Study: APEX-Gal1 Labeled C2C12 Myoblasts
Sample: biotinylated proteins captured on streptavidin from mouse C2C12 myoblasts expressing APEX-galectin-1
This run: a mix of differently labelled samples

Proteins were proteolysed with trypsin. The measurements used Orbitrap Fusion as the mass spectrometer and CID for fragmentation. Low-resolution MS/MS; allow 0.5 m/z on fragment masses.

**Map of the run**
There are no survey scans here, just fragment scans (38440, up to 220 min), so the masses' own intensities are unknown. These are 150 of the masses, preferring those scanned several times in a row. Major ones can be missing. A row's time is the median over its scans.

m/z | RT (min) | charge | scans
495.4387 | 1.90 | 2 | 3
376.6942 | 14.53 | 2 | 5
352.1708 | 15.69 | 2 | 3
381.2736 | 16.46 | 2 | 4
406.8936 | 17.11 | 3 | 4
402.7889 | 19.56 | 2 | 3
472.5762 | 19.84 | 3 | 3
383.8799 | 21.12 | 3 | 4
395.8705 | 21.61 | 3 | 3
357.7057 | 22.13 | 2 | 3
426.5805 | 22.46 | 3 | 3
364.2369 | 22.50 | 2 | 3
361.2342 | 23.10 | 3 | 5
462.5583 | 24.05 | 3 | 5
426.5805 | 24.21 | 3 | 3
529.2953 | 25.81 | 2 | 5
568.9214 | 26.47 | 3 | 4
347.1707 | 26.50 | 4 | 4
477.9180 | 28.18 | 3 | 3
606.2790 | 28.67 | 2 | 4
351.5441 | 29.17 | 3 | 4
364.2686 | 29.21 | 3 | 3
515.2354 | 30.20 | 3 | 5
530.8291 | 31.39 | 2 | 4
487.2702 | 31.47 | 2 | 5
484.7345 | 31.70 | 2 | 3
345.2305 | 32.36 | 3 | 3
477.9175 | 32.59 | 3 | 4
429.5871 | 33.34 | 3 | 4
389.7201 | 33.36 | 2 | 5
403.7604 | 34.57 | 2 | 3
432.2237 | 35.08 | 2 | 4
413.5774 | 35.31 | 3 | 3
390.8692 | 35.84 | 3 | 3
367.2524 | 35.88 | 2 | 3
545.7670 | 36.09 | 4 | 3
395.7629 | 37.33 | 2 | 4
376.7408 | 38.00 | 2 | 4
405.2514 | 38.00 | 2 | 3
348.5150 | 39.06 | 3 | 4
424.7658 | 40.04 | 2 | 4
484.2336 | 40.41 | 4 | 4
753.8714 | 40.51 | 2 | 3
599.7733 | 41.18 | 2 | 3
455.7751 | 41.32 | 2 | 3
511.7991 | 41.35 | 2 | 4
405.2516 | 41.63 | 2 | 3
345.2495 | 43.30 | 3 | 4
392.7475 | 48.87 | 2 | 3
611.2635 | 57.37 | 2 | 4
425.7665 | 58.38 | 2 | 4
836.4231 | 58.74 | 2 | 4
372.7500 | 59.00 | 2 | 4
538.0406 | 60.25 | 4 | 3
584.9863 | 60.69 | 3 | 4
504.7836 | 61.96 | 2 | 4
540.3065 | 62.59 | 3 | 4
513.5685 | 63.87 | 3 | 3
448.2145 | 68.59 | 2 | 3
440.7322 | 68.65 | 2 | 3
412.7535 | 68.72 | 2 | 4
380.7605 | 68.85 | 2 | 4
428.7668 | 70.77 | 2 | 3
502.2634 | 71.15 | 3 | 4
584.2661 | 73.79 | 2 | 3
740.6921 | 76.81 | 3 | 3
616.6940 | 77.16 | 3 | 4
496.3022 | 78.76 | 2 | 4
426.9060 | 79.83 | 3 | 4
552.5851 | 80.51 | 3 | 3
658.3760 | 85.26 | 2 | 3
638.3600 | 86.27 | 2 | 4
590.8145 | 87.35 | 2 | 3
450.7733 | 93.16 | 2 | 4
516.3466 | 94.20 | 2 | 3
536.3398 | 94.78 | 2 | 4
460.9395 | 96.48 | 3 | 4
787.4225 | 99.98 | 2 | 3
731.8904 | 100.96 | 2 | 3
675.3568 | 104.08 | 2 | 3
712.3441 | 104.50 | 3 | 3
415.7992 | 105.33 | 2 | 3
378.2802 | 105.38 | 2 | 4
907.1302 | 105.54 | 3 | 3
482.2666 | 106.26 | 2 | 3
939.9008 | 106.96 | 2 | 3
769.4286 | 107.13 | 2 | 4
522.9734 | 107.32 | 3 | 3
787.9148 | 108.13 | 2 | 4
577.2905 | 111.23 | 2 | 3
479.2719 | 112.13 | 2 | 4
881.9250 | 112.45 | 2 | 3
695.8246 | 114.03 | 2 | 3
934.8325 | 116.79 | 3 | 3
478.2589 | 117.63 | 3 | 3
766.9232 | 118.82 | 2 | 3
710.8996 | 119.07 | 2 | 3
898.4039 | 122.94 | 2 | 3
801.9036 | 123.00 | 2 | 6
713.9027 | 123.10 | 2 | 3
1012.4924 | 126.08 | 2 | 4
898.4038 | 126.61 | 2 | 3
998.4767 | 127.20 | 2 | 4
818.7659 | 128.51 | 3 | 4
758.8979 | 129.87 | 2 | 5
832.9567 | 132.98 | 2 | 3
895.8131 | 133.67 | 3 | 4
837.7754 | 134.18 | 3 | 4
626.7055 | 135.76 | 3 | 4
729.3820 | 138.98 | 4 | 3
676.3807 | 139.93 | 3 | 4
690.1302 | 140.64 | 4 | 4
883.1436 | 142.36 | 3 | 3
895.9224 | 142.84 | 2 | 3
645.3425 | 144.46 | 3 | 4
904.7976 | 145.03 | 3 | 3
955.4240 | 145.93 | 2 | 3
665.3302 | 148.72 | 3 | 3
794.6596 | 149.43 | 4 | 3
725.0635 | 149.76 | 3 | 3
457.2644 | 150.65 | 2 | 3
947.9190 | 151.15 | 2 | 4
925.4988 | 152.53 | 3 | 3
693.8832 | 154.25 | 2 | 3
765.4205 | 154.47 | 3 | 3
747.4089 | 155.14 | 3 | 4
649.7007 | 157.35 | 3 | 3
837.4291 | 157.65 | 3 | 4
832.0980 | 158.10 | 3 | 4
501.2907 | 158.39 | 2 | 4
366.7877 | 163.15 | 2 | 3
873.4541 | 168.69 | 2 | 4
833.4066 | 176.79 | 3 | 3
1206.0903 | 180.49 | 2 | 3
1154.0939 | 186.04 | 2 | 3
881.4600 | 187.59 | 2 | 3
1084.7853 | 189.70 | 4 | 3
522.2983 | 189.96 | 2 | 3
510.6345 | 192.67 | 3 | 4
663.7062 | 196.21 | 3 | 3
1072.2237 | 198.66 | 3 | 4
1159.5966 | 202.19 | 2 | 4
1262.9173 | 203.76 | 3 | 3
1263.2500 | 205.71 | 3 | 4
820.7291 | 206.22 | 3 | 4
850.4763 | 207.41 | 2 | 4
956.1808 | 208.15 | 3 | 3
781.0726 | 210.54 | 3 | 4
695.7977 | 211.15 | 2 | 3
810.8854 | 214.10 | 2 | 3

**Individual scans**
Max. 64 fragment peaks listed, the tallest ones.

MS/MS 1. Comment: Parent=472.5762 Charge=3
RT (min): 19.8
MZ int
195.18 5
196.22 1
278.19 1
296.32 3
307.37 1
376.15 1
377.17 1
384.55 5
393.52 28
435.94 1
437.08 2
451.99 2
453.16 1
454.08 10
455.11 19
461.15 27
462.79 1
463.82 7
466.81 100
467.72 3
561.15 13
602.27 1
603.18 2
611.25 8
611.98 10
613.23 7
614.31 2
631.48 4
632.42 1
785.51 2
Call: GHTPTHPGTLNQR (prob. 60%)
Identified fragments:
195.18 b2
296.32 b3
393.52 y7^2 or b8^2
466.81 prec-18^3
561.15 y10^2
611.25 y11^2

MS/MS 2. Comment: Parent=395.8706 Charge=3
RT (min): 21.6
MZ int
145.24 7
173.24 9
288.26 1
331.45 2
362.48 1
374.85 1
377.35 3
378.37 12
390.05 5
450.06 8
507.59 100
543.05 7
Call: TADGRPQEVGR (prob. 85%)
Identified fragments:
145.24 a2
173.24 b2
288.26 b3
331.45 y3
390.05 prec-18^3
450.06 y8^2
507.59 y9^2
543.05 y10^2

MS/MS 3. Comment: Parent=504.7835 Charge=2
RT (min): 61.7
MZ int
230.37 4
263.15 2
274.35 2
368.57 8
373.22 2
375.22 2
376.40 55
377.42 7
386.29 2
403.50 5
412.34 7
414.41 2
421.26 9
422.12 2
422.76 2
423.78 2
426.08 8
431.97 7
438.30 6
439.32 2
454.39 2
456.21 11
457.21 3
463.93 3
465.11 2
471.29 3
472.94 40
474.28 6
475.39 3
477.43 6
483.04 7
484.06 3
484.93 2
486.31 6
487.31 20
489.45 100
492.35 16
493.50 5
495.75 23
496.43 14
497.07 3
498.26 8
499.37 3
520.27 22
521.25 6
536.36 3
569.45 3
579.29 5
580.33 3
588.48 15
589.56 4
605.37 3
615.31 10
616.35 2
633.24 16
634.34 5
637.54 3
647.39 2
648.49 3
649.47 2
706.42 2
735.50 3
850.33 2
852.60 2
Call: TGDM[Oxidation]VLK[TMT6plex] (prob. 99%)
Identified fragments:
376.40 y1
377.42 y1+i
421.26 b4
422.12 b4+i
489.45 y2
492.35 a5
495.75 prec-18^2
520.27 b5
521.25 b5+i
588.48 y3
589.56 y3+i
605.37 a6
615.31 b6-18
616.35 b6-18+i
633.24 b6
634.34 b6+i
735.50 y4

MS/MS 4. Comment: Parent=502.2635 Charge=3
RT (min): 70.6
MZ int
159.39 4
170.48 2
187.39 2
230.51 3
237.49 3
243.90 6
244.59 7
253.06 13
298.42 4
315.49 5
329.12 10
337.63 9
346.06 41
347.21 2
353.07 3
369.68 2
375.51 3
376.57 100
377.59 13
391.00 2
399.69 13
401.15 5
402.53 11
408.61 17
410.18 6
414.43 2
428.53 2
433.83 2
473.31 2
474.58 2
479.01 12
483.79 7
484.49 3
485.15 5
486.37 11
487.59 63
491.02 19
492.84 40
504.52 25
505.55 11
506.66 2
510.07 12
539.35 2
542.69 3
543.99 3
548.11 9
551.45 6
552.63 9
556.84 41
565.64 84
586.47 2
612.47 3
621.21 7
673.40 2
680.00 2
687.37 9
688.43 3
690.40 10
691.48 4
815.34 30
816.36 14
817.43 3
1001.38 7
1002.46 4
Call: TYHVGEQWQK[TMT6plex] (prob. 99%)
Identified fragments:
159.39 immonium W
253.06 y2^2
346.06 y3^2
376.57 y1
377.59 y1+i
402.53 b3
408.61 b7^2 or y8-18^3
474.58 y5^2
486.37 y2-18
504.52 y2
505.55 y2+i
552.63 y7^2
565.64 b9^2
621.21 y8^2
687.37 b6
688.43 b6+i
690.40 y3
691.48 y3+i
815.34 b7
816.36 b7+i

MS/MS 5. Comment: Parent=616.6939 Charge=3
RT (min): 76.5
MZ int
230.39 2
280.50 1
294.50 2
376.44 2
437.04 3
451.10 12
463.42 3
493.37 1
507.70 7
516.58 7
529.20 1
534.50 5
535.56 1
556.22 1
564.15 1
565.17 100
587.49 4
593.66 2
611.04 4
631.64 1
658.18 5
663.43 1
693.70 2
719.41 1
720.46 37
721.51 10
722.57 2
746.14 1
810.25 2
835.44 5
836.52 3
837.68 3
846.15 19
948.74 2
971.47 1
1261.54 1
Call: [TMT6plex]-K[TMT6plex]PSELN[Deamidated]GEASK[TMT6plex] (prob. 98%)
Identified fragments:
451.10 b4^2
463.42 y2
507.70 b5^2
516.58 y3-18
534.50 y3
535.56 y3+i
565.17 b6^2
587.49 b1
593.66 b7^2
611.04 prec-18^3
658.18 b8^2
693.70 b9^2
720.46 y5
721.51 y5+i
835.44 y6
836.52 y6+i

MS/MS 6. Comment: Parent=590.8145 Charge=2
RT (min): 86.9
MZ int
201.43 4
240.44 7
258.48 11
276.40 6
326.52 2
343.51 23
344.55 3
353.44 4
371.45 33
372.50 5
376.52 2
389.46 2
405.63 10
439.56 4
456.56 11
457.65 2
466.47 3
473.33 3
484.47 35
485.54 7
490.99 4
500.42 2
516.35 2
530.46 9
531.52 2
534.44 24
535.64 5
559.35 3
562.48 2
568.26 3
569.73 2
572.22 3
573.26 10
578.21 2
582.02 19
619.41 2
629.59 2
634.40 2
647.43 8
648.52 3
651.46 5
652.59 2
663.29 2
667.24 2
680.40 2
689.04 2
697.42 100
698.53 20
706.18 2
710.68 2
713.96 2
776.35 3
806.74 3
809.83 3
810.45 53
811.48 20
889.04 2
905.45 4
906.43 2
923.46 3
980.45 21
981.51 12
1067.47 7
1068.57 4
Call: ISGLIYEETR (prob. 99%)
Identified fragments:
201.43 b2
240.44 b3-18
258.48 b3
276.40 y2
343.51 a4
353.44 b4-18
371.45 b4
372.50 b4+i
405.63 y3 or y6^2
456.56 a5
466.47 b5-18
484.47 b5
485.54 b5+i
490.99 y8^2
534.44 y4
535.64 y4+i
582.02 prec-18^2
629.59 b6-18
647.43 b6
648.52 b6+i
697.42 y5
698.53 y5+i
810.45 y6
811.48 y6+i
980.45 y8
981.51 y8+i

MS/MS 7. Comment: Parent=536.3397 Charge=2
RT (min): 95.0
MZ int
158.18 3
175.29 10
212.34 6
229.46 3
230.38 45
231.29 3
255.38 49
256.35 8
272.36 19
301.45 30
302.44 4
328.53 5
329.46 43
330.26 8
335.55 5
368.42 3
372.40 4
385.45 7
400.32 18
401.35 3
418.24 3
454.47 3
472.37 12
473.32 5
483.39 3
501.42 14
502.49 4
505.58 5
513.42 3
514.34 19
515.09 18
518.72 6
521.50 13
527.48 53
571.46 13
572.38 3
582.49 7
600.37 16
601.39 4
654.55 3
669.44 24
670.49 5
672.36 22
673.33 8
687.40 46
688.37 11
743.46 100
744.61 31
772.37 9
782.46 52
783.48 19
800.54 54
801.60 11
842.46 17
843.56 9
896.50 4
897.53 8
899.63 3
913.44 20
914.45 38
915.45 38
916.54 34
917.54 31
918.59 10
Call: [TMT6plex]-VATVSLPR (prob. 99%)
Identified fragments:
158.18 y1-17
175.29 y1
272.36 y2
329.46 b1
400.32 b2
401.35 b2+i
472.37 y4
483.39 b3-18
501.42 b3
502.49 b3+i
527.48 prec-18^2
571.46 y5
582.49 b4-18
600.37 b4
601.39 b4+i
654.55 y6-18
669.44 b5-18
670.49 b5-18+i
672.36 y6
673.33 y6+i
687.40 b5
688.37 b5+i
743.46 y7
744.61 y7+i
800.54 b6
801.60 b6+i
897.53 b7

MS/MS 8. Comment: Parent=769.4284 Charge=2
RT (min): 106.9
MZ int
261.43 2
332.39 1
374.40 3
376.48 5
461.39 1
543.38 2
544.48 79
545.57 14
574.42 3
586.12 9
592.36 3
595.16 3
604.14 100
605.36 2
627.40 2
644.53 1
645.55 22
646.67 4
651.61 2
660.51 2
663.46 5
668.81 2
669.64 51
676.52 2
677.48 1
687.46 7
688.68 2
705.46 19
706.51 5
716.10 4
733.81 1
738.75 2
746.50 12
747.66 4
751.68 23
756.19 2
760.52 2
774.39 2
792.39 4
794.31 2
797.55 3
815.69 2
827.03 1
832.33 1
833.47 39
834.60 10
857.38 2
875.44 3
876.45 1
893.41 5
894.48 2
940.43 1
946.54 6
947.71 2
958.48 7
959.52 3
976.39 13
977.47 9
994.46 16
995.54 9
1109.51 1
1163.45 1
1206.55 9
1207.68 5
Call: TVMPYISTTPAK[TMT6plex] (prob. 99%)
Identified fragments:
376.48 y1
544.48 y3
545.57 y3+i
574.42 b5-18
592.36 b5
604.14 y9^2
645.55 y4
646.67 y4+i
669.64 y10^2
687.46 b6-18
705.46 b6
706.51 b6+i
746.50 y5
747.66 y5+i
760.52 prec-18^2
792.39 b7
833.47 y6
834.60 y6+i
875.44 b8-18
876.45 b8-18+i
893.41 b8
894.48 b8+i
946.54 y7
947.71 y7+i
976.39 b9-18
977.47 b9-18+i
994.46 b9
995.54 b9+i
1206.55 y9
1207.68 y9+i

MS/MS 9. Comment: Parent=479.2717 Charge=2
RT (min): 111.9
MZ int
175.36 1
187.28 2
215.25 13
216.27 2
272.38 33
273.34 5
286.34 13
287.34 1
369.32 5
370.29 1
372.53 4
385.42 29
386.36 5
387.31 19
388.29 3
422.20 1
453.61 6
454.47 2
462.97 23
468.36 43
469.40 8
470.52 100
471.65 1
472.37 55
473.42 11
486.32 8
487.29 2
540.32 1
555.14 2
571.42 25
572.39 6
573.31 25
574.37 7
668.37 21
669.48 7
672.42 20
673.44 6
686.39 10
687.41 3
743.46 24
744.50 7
Call: TIGISVDPR (prob. 99%)
Identified fragments:
187.28 a2
215.25 b2
272.38 y2 or b3
369.32 y3-18
385.42 b4
386.36 b4+i
387.31 y3
388.29 y3+i
468.36 y4-18
469.40 y4-18+i
470.52 prec-18^2
472.37 b5
473.42 b5+i
486.32 y4
487.29 y4+i
571.42 b6
572.39 b6+i
573.31 y5
574.37 y5+i
668.37 b7-18 or y6-18
686.39 y6 or b7
743.46 y7
744.50 y7+i

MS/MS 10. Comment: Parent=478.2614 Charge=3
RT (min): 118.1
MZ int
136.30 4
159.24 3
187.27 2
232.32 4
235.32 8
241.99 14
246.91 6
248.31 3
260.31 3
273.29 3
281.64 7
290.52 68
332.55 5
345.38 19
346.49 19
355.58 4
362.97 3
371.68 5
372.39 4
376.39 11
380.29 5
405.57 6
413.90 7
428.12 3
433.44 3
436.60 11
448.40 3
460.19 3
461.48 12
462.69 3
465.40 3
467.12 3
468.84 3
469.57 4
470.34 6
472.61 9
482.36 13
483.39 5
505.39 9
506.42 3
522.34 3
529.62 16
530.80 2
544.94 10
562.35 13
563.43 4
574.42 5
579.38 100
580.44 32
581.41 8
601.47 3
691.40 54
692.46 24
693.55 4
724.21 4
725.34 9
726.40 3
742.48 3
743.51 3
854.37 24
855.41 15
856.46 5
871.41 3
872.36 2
Call: [TMT6plex]-AFGWYPHLGR (prob. 99%)
Identified fragments:
159.24 immonium W
232.32 y2
241.99 y4^2
273.29 a1
290.52 y5^2
345.38 y3
346.49 b4^2
448.40 b2
472.61 prec-18^3
482.36 y4
483.39 y4+i
505.39 b3
506.42 b3+i
544.94 b7^2
562.35 y5-17
563.43 y5-17+i
579.38 y5
580.44 y5+i
601.47 b8^2
691.40 b4
692.46 b4+i
742.48 y6
854.37 b5
855.41 b5+i

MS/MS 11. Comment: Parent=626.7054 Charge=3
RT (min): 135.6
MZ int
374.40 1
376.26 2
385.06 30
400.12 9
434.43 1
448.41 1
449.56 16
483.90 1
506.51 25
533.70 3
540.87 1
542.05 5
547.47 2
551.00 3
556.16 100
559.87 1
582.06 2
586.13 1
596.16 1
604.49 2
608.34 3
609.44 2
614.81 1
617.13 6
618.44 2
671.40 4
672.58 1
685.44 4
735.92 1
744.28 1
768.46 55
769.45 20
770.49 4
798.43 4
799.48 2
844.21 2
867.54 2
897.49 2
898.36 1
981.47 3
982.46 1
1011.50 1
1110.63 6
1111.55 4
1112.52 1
Call: [TMT6plex]-DIQVIVNVPPTVQAR (prob. 99%)
Identified fragments:
385.06 y7^2
400.12 b5^2
449.56 b6^2
506.51 b7^2
556.16 b8^2
671.40 y6
672.58 y6+i
685.44 b4
768.46 y7
769.45 y7+i
798.43 b5
799.48 b5+i
867.54 y8
981.47 y9
982.46 y9+i
1110.63 b8
1111.55 b8+i

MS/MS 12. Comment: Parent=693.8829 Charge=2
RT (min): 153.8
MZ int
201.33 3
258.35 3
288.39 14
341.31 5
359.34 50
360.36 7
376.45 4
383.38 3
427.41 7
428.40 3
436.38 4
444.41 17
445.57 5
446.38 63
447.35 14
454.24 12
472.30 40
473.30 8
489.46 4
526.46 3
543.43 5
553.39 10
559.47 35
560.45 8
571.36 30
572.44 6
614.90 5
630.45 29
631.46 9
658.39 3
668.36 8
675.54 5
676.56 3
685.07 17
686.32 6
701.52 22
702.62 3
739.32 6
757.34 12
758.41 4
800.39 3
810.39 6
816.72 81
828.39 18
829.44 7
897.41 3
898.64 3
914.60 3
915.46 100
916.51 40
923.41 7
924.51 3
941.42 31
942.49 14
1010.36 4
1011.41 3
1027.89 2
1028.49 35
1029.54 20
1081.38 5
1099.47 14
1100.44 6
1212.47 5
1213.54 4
Call: TGEAIVDAALSALR (prob. 99%)
Identified fragments:
288.39 y2
359.34 y3
360.36 y3+i
444.41 a5
446.38 y4
447.35 y4+i
454.24 b5-18
472.30 b5
473.30 b5+i
543.43 a6
553.39 b6-18
559.47 y5
560.45 y5+i
571.36 b6
572.44 b6+i
614.90 y12^2
630.45 y6
631.46 y6+i
658.39 a7
668.36 b7-18
685.07 prec-18^2
686.32 b7
701.52 y7
702.62 y7+i
739.32 b8-18
757.34 b8
758.41 b8+i
810.39 b9-18
816.72 y8
828.39 b9
829.44 b9+i
915.46 y9
916.51 y9+i
923.41 b10-18
924.51 b10-18+i
941.42 b10
942.49 b10+i
1028.49 y10 or b11
1099.47 b12 or y11

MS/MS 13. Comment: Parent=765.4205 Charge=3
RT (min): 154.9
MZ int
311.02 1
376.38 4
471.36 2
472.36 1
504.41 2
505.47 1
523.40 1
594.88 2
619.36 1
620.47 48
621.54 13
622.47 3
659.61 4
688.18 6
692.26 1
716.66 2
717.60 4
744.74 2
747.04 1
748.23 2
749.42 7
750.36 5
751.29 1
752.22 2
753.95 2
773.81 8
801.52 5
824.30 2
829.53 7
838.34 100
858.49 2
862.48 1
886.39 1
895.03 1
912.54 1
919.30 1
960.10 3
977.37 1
Call: K[TMT6plex]IPNPDFFEDLEPFK[TMT6plex] (prob. 55%) / [TMT6plex]-KIPNPDFFEDLEPFK[TMT6plex] (prob. 40%)
Identified fragments (first sequence):
376.38 y1
471.36 b2
620.47 y3
621.54 y3+i
659.61 b9^2
773.81 b11^2
838.34 b12^2

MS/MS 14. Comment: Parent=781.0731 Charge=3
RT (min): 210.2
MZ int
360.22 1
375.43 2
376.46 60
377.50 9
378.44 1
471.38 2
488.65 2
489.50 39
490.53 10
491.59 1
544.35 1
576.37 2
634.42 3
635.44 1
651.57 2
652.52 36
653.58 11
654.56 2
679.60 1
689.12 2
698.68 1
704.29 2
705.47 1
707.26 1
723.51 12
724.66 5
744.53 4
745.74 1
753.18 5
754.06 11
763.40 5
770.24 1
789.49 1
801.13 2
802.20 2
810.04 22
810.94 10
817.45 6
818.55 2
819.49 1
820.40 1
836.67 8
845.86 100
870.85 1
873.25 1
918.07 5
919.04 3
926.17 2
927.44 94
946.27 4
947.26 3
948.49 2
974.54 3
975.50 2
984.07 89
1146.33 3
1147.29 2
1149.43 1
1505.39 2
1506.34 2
Call: ADLEM[Oxidation]QIESLTEELAYLK[TMT6plex] (prob. 99%)
Identified fragments:
376.46 y1
377.50 y1+i
489.50 y2
490.53 y2+i
634.42 y3-18
635.44 y3-18+i
652.52 y3
653.58 y3+i
723.51 y4
724.66 y4+i
744.53 b13-18^2
763.40 y11^2
810.04 b14^2
817.45 b7
818.55 b7+i
836.67 y5
845.86 b15^2
918.07 b16-18^2
946.27 b8
947.26 b8+i
974.54 b17-18^2

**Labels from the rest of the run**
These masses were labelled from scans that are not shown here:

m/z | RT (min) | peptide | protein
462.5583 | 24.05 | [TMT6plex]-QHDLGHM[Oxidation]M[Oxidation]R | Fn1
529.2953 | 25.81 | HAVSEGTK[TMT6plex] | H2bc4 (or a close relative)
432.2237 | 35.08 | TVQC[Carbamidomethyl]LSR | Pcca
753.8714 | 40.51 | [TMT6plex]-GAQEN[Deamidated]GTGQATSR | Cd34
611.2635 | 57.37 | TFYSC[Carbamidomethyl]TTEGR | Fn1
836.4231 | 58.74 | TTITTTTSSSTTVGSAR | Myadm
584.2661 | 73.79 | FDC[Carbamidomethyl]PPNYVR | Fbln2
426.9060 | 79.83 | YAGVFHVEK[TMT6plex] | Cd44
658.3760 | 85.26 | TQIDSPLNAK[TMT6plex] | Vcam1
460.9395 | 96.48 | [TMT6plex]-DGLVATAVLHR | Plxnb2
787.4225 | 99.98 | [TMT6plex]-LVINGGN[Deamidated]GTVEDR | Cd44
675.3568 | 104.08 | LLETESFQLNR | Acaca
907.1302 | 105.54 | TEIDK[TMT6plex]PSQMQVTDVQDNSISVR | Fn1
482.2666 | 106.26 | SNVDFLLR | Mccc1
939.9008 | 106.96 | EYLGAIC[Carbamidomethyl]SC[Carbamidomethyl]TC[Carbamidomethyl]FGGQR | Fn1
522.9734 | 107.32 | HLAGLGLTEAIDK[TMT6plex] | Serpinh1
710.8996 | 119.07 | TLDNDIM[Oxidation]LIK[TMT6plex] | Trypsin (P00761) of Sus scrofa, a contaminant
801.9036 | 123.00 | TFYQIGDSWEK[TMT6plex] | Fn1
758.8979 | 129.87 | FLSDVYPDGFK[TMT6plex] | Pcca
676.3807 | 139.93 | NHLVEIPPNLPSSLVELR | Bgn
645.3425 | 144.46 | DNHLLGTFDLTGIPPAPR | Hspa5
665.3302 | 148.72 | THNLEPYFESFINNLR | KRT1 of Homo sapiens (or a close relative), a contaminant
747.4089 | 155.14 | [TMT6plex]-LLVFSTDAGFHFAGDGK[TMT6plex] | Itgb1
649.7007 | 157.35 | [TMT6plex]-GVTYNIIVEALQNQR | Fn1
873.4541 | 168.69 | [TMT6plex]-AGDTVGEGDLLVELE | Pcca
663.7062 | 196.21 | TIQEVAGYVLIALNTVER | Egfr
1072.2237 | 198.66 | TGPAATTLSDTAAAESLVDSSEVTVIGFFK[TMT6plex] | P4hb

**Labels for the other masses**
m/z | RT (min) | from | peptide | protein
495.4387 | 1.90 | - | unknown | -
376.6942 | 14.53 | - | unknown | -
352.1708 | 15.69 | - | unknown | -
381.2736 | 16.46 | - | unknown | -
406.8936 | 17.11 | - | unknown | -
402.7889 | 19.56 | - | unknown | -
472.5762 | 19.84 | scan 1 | GHTPTHPGTLNQR (uncertain) | Hspg2, if the peptide is right
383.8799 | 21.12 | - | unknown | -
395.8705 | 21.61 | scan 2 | TADGRPQEVGR | Itga5
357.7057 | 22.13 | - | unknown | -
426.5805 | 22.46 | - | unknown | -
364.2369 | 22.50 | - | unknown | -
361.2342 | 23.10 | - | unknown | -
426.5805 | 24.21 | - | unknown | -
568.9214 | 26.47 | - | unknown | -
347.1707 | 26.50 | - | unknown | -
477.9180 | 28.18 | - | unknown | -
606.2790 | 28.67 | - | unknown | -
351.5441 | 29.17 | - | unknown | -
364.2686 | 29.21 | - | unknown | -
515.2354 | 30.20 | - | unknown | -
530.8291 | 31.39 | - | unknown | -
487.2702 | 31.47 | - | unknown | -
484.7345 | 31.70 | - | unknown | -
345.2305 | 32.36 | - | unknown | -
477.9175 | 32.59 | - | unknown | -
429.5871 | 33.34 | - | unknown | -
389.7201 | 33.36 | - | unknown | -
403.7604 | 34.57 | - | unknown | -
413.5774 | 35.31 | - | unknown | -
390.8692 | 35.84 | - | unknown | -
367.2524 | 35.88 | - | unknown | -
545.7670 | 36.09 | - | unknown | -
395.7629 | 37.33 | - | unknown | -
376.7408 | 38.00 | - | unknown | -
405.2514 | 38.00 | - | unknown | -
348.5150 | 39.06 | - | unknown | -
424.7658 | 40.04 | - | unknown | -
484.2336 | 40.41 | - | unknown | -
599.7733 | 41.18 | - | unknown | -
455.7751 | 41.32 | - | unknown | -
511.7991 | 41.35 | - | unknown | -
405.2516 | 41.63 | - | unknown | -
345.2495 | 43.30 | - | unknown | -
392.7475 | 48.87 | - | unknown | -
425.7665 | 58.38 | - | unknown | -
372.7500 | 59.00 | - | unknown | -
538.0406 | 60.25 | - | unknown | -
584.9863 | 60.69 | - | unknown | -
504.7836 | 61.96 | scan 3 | TGDM[Oxidation]VLK[TMT6plex] | Vcam1
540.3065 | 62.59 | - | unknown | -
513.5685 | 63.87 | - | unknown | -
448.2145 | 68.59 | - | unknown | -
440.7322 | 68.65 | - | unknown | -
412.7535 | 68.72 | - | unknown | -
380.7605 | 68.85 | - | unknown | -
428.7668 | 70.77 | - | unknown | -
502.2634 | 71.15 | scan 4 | TYHVGEQWQK[TMT6plex] | Fn1
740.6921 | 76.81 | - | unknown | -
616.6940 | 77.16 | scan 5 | [TMT6plex]-K[TMT6plex]PSELN[Deamidated]GEASK[TMT6plex] | Cd44
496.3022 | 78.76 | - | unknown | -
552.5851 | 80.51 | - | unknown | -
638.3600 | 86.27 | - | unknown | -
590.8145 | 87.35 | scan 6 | ISGLIYEETR | H4c1
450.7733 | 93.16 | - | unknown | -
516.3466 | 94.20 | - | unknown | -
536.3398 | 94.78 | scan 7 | [TMT6plex]-VATVSLPR | Trypsin (P00761) of Sus scrofa, a contaminant
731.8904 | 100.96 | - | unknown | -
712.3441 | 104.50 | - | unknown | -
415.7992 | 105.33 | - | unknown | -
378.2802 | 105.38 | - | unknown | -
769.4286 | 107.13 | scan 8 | TVMPYISTTPAK[TMT6plex] | Itgb1
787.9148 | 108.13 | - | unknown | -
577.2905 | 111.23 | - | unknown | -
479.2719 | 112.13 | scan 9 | TIGISVDPR | Rpl13
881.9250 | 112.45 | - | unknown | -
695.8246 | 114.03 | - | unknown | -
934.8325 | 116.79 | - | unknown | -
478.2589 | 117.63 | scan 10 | [TMT6plex]-AFGWYPHLGR | Mfge8
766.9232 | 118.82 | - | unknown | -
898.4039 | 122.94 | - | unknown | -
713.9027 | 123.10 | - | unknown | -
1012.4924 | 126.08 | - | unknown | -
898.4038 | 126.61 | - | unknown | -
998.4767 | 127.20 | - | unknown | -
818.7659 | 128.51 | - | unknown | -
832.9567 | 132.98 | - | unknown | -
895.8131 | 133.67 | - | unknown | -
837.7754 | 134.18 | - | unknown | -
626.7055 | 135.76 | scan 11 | [TMT6plex]-DIQVIVNVPPTVQAR | Ncam1
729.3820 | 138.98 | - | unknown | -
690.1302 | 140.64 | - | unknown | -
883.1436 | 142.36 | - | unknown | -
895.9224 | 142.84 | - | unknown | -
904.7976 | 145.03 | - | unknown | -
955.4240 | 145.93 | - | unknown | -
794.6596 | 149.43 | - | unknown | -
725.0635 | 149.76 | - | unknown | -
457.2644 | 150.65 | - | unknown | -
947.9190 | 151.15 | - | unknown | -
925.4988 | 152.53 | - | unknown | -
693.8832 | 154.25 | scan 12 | TGEAIVDAALSALR | Pdia6
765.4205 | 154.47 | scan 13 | K[TMT6plex]IPNPDFFEDLEPFK[TMT6plex] (site uncertain) | Canx
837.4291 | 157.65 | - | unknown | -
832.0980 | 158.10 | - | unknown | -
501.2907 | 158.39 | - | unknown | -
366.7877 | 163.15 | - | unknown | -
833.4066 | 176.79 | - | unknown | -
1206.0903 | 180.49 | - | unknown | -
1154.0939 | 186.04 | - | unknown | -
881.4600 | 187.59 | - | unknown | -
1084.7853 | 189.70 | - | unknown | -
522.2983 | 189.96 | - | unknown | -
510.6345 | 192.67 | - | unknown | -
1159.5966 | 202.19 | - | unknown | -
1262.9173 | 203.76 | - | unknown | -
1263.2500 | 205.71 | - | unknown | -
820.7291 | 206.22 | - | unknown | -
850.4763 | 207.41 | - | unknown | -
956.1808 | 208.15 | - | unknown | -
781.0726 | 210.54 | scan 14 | ADLEM[Oxidation]QIESLTEELAYLK[TMT6plex] | KRT10 of Homo sapiens (or a close relative), a contaminant
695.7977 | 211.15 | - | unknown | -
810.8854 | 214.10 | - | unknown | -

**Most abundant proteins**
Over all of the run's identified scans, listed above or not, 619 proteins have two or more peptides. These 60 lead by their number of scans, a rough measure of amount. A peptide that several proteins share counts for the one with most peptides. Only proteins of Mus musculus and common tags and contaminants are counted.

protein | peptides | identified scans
Fibronectin (Fn1, P11276) | 122 | 352
Acetyl-CoA carboxylase 1 (Acaca, Q5SWU9) | 112 | 199
Propionyl-CoA carboxylase alpha chain, mitochondrial (Pcca, Q91ZA3) | 50 | 180
Pyruvate carboxylase, mitochondrial (Pc, Q05920) | 55 | 140
Basement membrane-specific heparan sulfate proteoglycan core protein (Hspg2, Q05793) | 88 | 134
Trypsin (P00761, Sus scrofa), a common contaminant | 18 | 102
Methylcrotonoyl-CoA carboxylase subunit alpha, mitochondrial (Mccc1, Q99MR8) | 41 | 99
Keratin, type II cytoskeletal 1 (KRT1, P04264, Homo sapiens), a common contaminant | 49 | 95
Endoplasmin (Hsp90b1, P08113) | 49 | 94
Fibulin-2 (Fbln2, P37889) | 37 | 88
Integrin beta-1 (Itgb1, P09055) | 34 | 86
Myosin-9 (Myh9, Q8VDD5) | 60 | 83
CD44 antigen (Cd44, P15379) | 9 | 80
Neural cell adhesion molecule 1 (Ncam1, P13595) | 38 | 79
Vimentin (Vim, P20152) | 38 | 76
Streptavidin (P22629, Streptomyces avidinii), a common contaminant | 14 | 71
Keratin, type I cytoskeletal 10 (KRT10, P13645, Homo sapiens), a common contaminant | 39 | 70
Ephrin type-A receptor 2 (Epha2, Q03145) | 41 | 68
Integrin alpha-5 (Itga5, P11688) | 32 | 67
Plectin (Plec, Q9QXS1) | 63 | 66
Vascular cell adhesion protein 1 (Vcam1, P29533) | 35 | 64
Protein disulfide-isomerase A3 (Pdia3, P27773) | 35 | 63
Integrin alpha-7 (Itga7, Q61738) | 41 | 62
Nidogen-2 (Nid2, O88322) | 38 | 62
Integrin alpha-V (Itgav, P43406) | 37 | 62
Transferrin receptor protein 1 (Tfrc, Q62351) | 34 | 58
Serpin H1 (Serpinh1, P19324) | 24 | 58
Protein disulfide-isomerase (P4hb, P09103) | 29 | 57
Keratin, type II cytoskeletal 2 epidermal (KRT2, P35908, Homo sapiens), a common contaminant | 35 | 54
Desmin (Des, P31001) | 29 | 54
Endoplasmic reticulum chaperone BiP (Hspa5, P20029) | 32 | 51
Keratin, type I cytoskeletal 9 (KRT9, P35527, Homo sapiens), a common contaminant | 25 | 50
Cytoskeleton-associated protein 4 (Ckap4, Q8BMK4) | 29 | 48
CD166 antigen (Alcam, Q61490) | 27 | 48
Tubulin alpha-1A chain (Tuba1a, P68369) (or a close relative) | 21 | 47
Plexin-B2 (Plxnb2, B2RXS4) | 25 | 46
UDP-glucose:glycoprotein glucosyltransferase 1 (Uggt1, Q6P5E4) | 36 | 44
Heat shock protein HSP 90-beta (Hsp90ab1, P11499) | 27 | 44
Thrombospondin-1 (Thbs1, P35441) | 30 | 43
Actin, cytoplasmic 2 (Actg1, P63260) | 18 | 43
Prolow-density lipoprotein receptor-related protein 1 (Lrp1, Q91ZX7) | 37 | 42
Laminin subunit beta-1 (Lamb1, P02469) | 30 | 41
Dolichyl-diphosphooligosaccharide--protein glycosyltransferase subunit 1 (Rpn1, Q91YQ5) | 26 | 40
Calnexin (Canx, P35564) | 24 | 40
Albumin (ALB, P02769, Bos taurus), a common contaminant | 28 | 39
Platelet-derived growth factor receptor beta (Pdgfrb, P05622) | 25 | 39
Prelamin-A/C (Lmna, P48678) | 27 | 38
Protein disulfide-isomerase A6 (Pdia6, Q922R8) | 21 | 38
Nestin (Nes, Q6P5H2) | 31 | 37
Aminopeptidase N (Anpep, P97449) | 26 | 37
Tubulin beta-5 chain (Tubb5, P99024) | 20 | 37
Histone H4 (H4c1, P62806) | 8 | 37
Filamin-A (Flna, Q8BTM8) | 31 | 36
Collagen alpha-1(III) chain (Col3a1, P08121) | 30 | 36
Prolyl 4-hydroxylase subunit alpha-1 (P4ha1, Q60715) | 23 | 36
Annexin A2 (Anxa2, P07356) | 22 | 36
Epidermal growth factor receptor (Egfr, Q01279) | 28 | 35
Calumenin (Calu, O35887) | 22 | 35
Adhesion G protein-coupled receptor E5 (Adgre5, Q9Z0M6) | 16 | 35
Aspartyl/asparaginyl beta-hydroxylase (Asph, Q8BSY0) | 27 | 34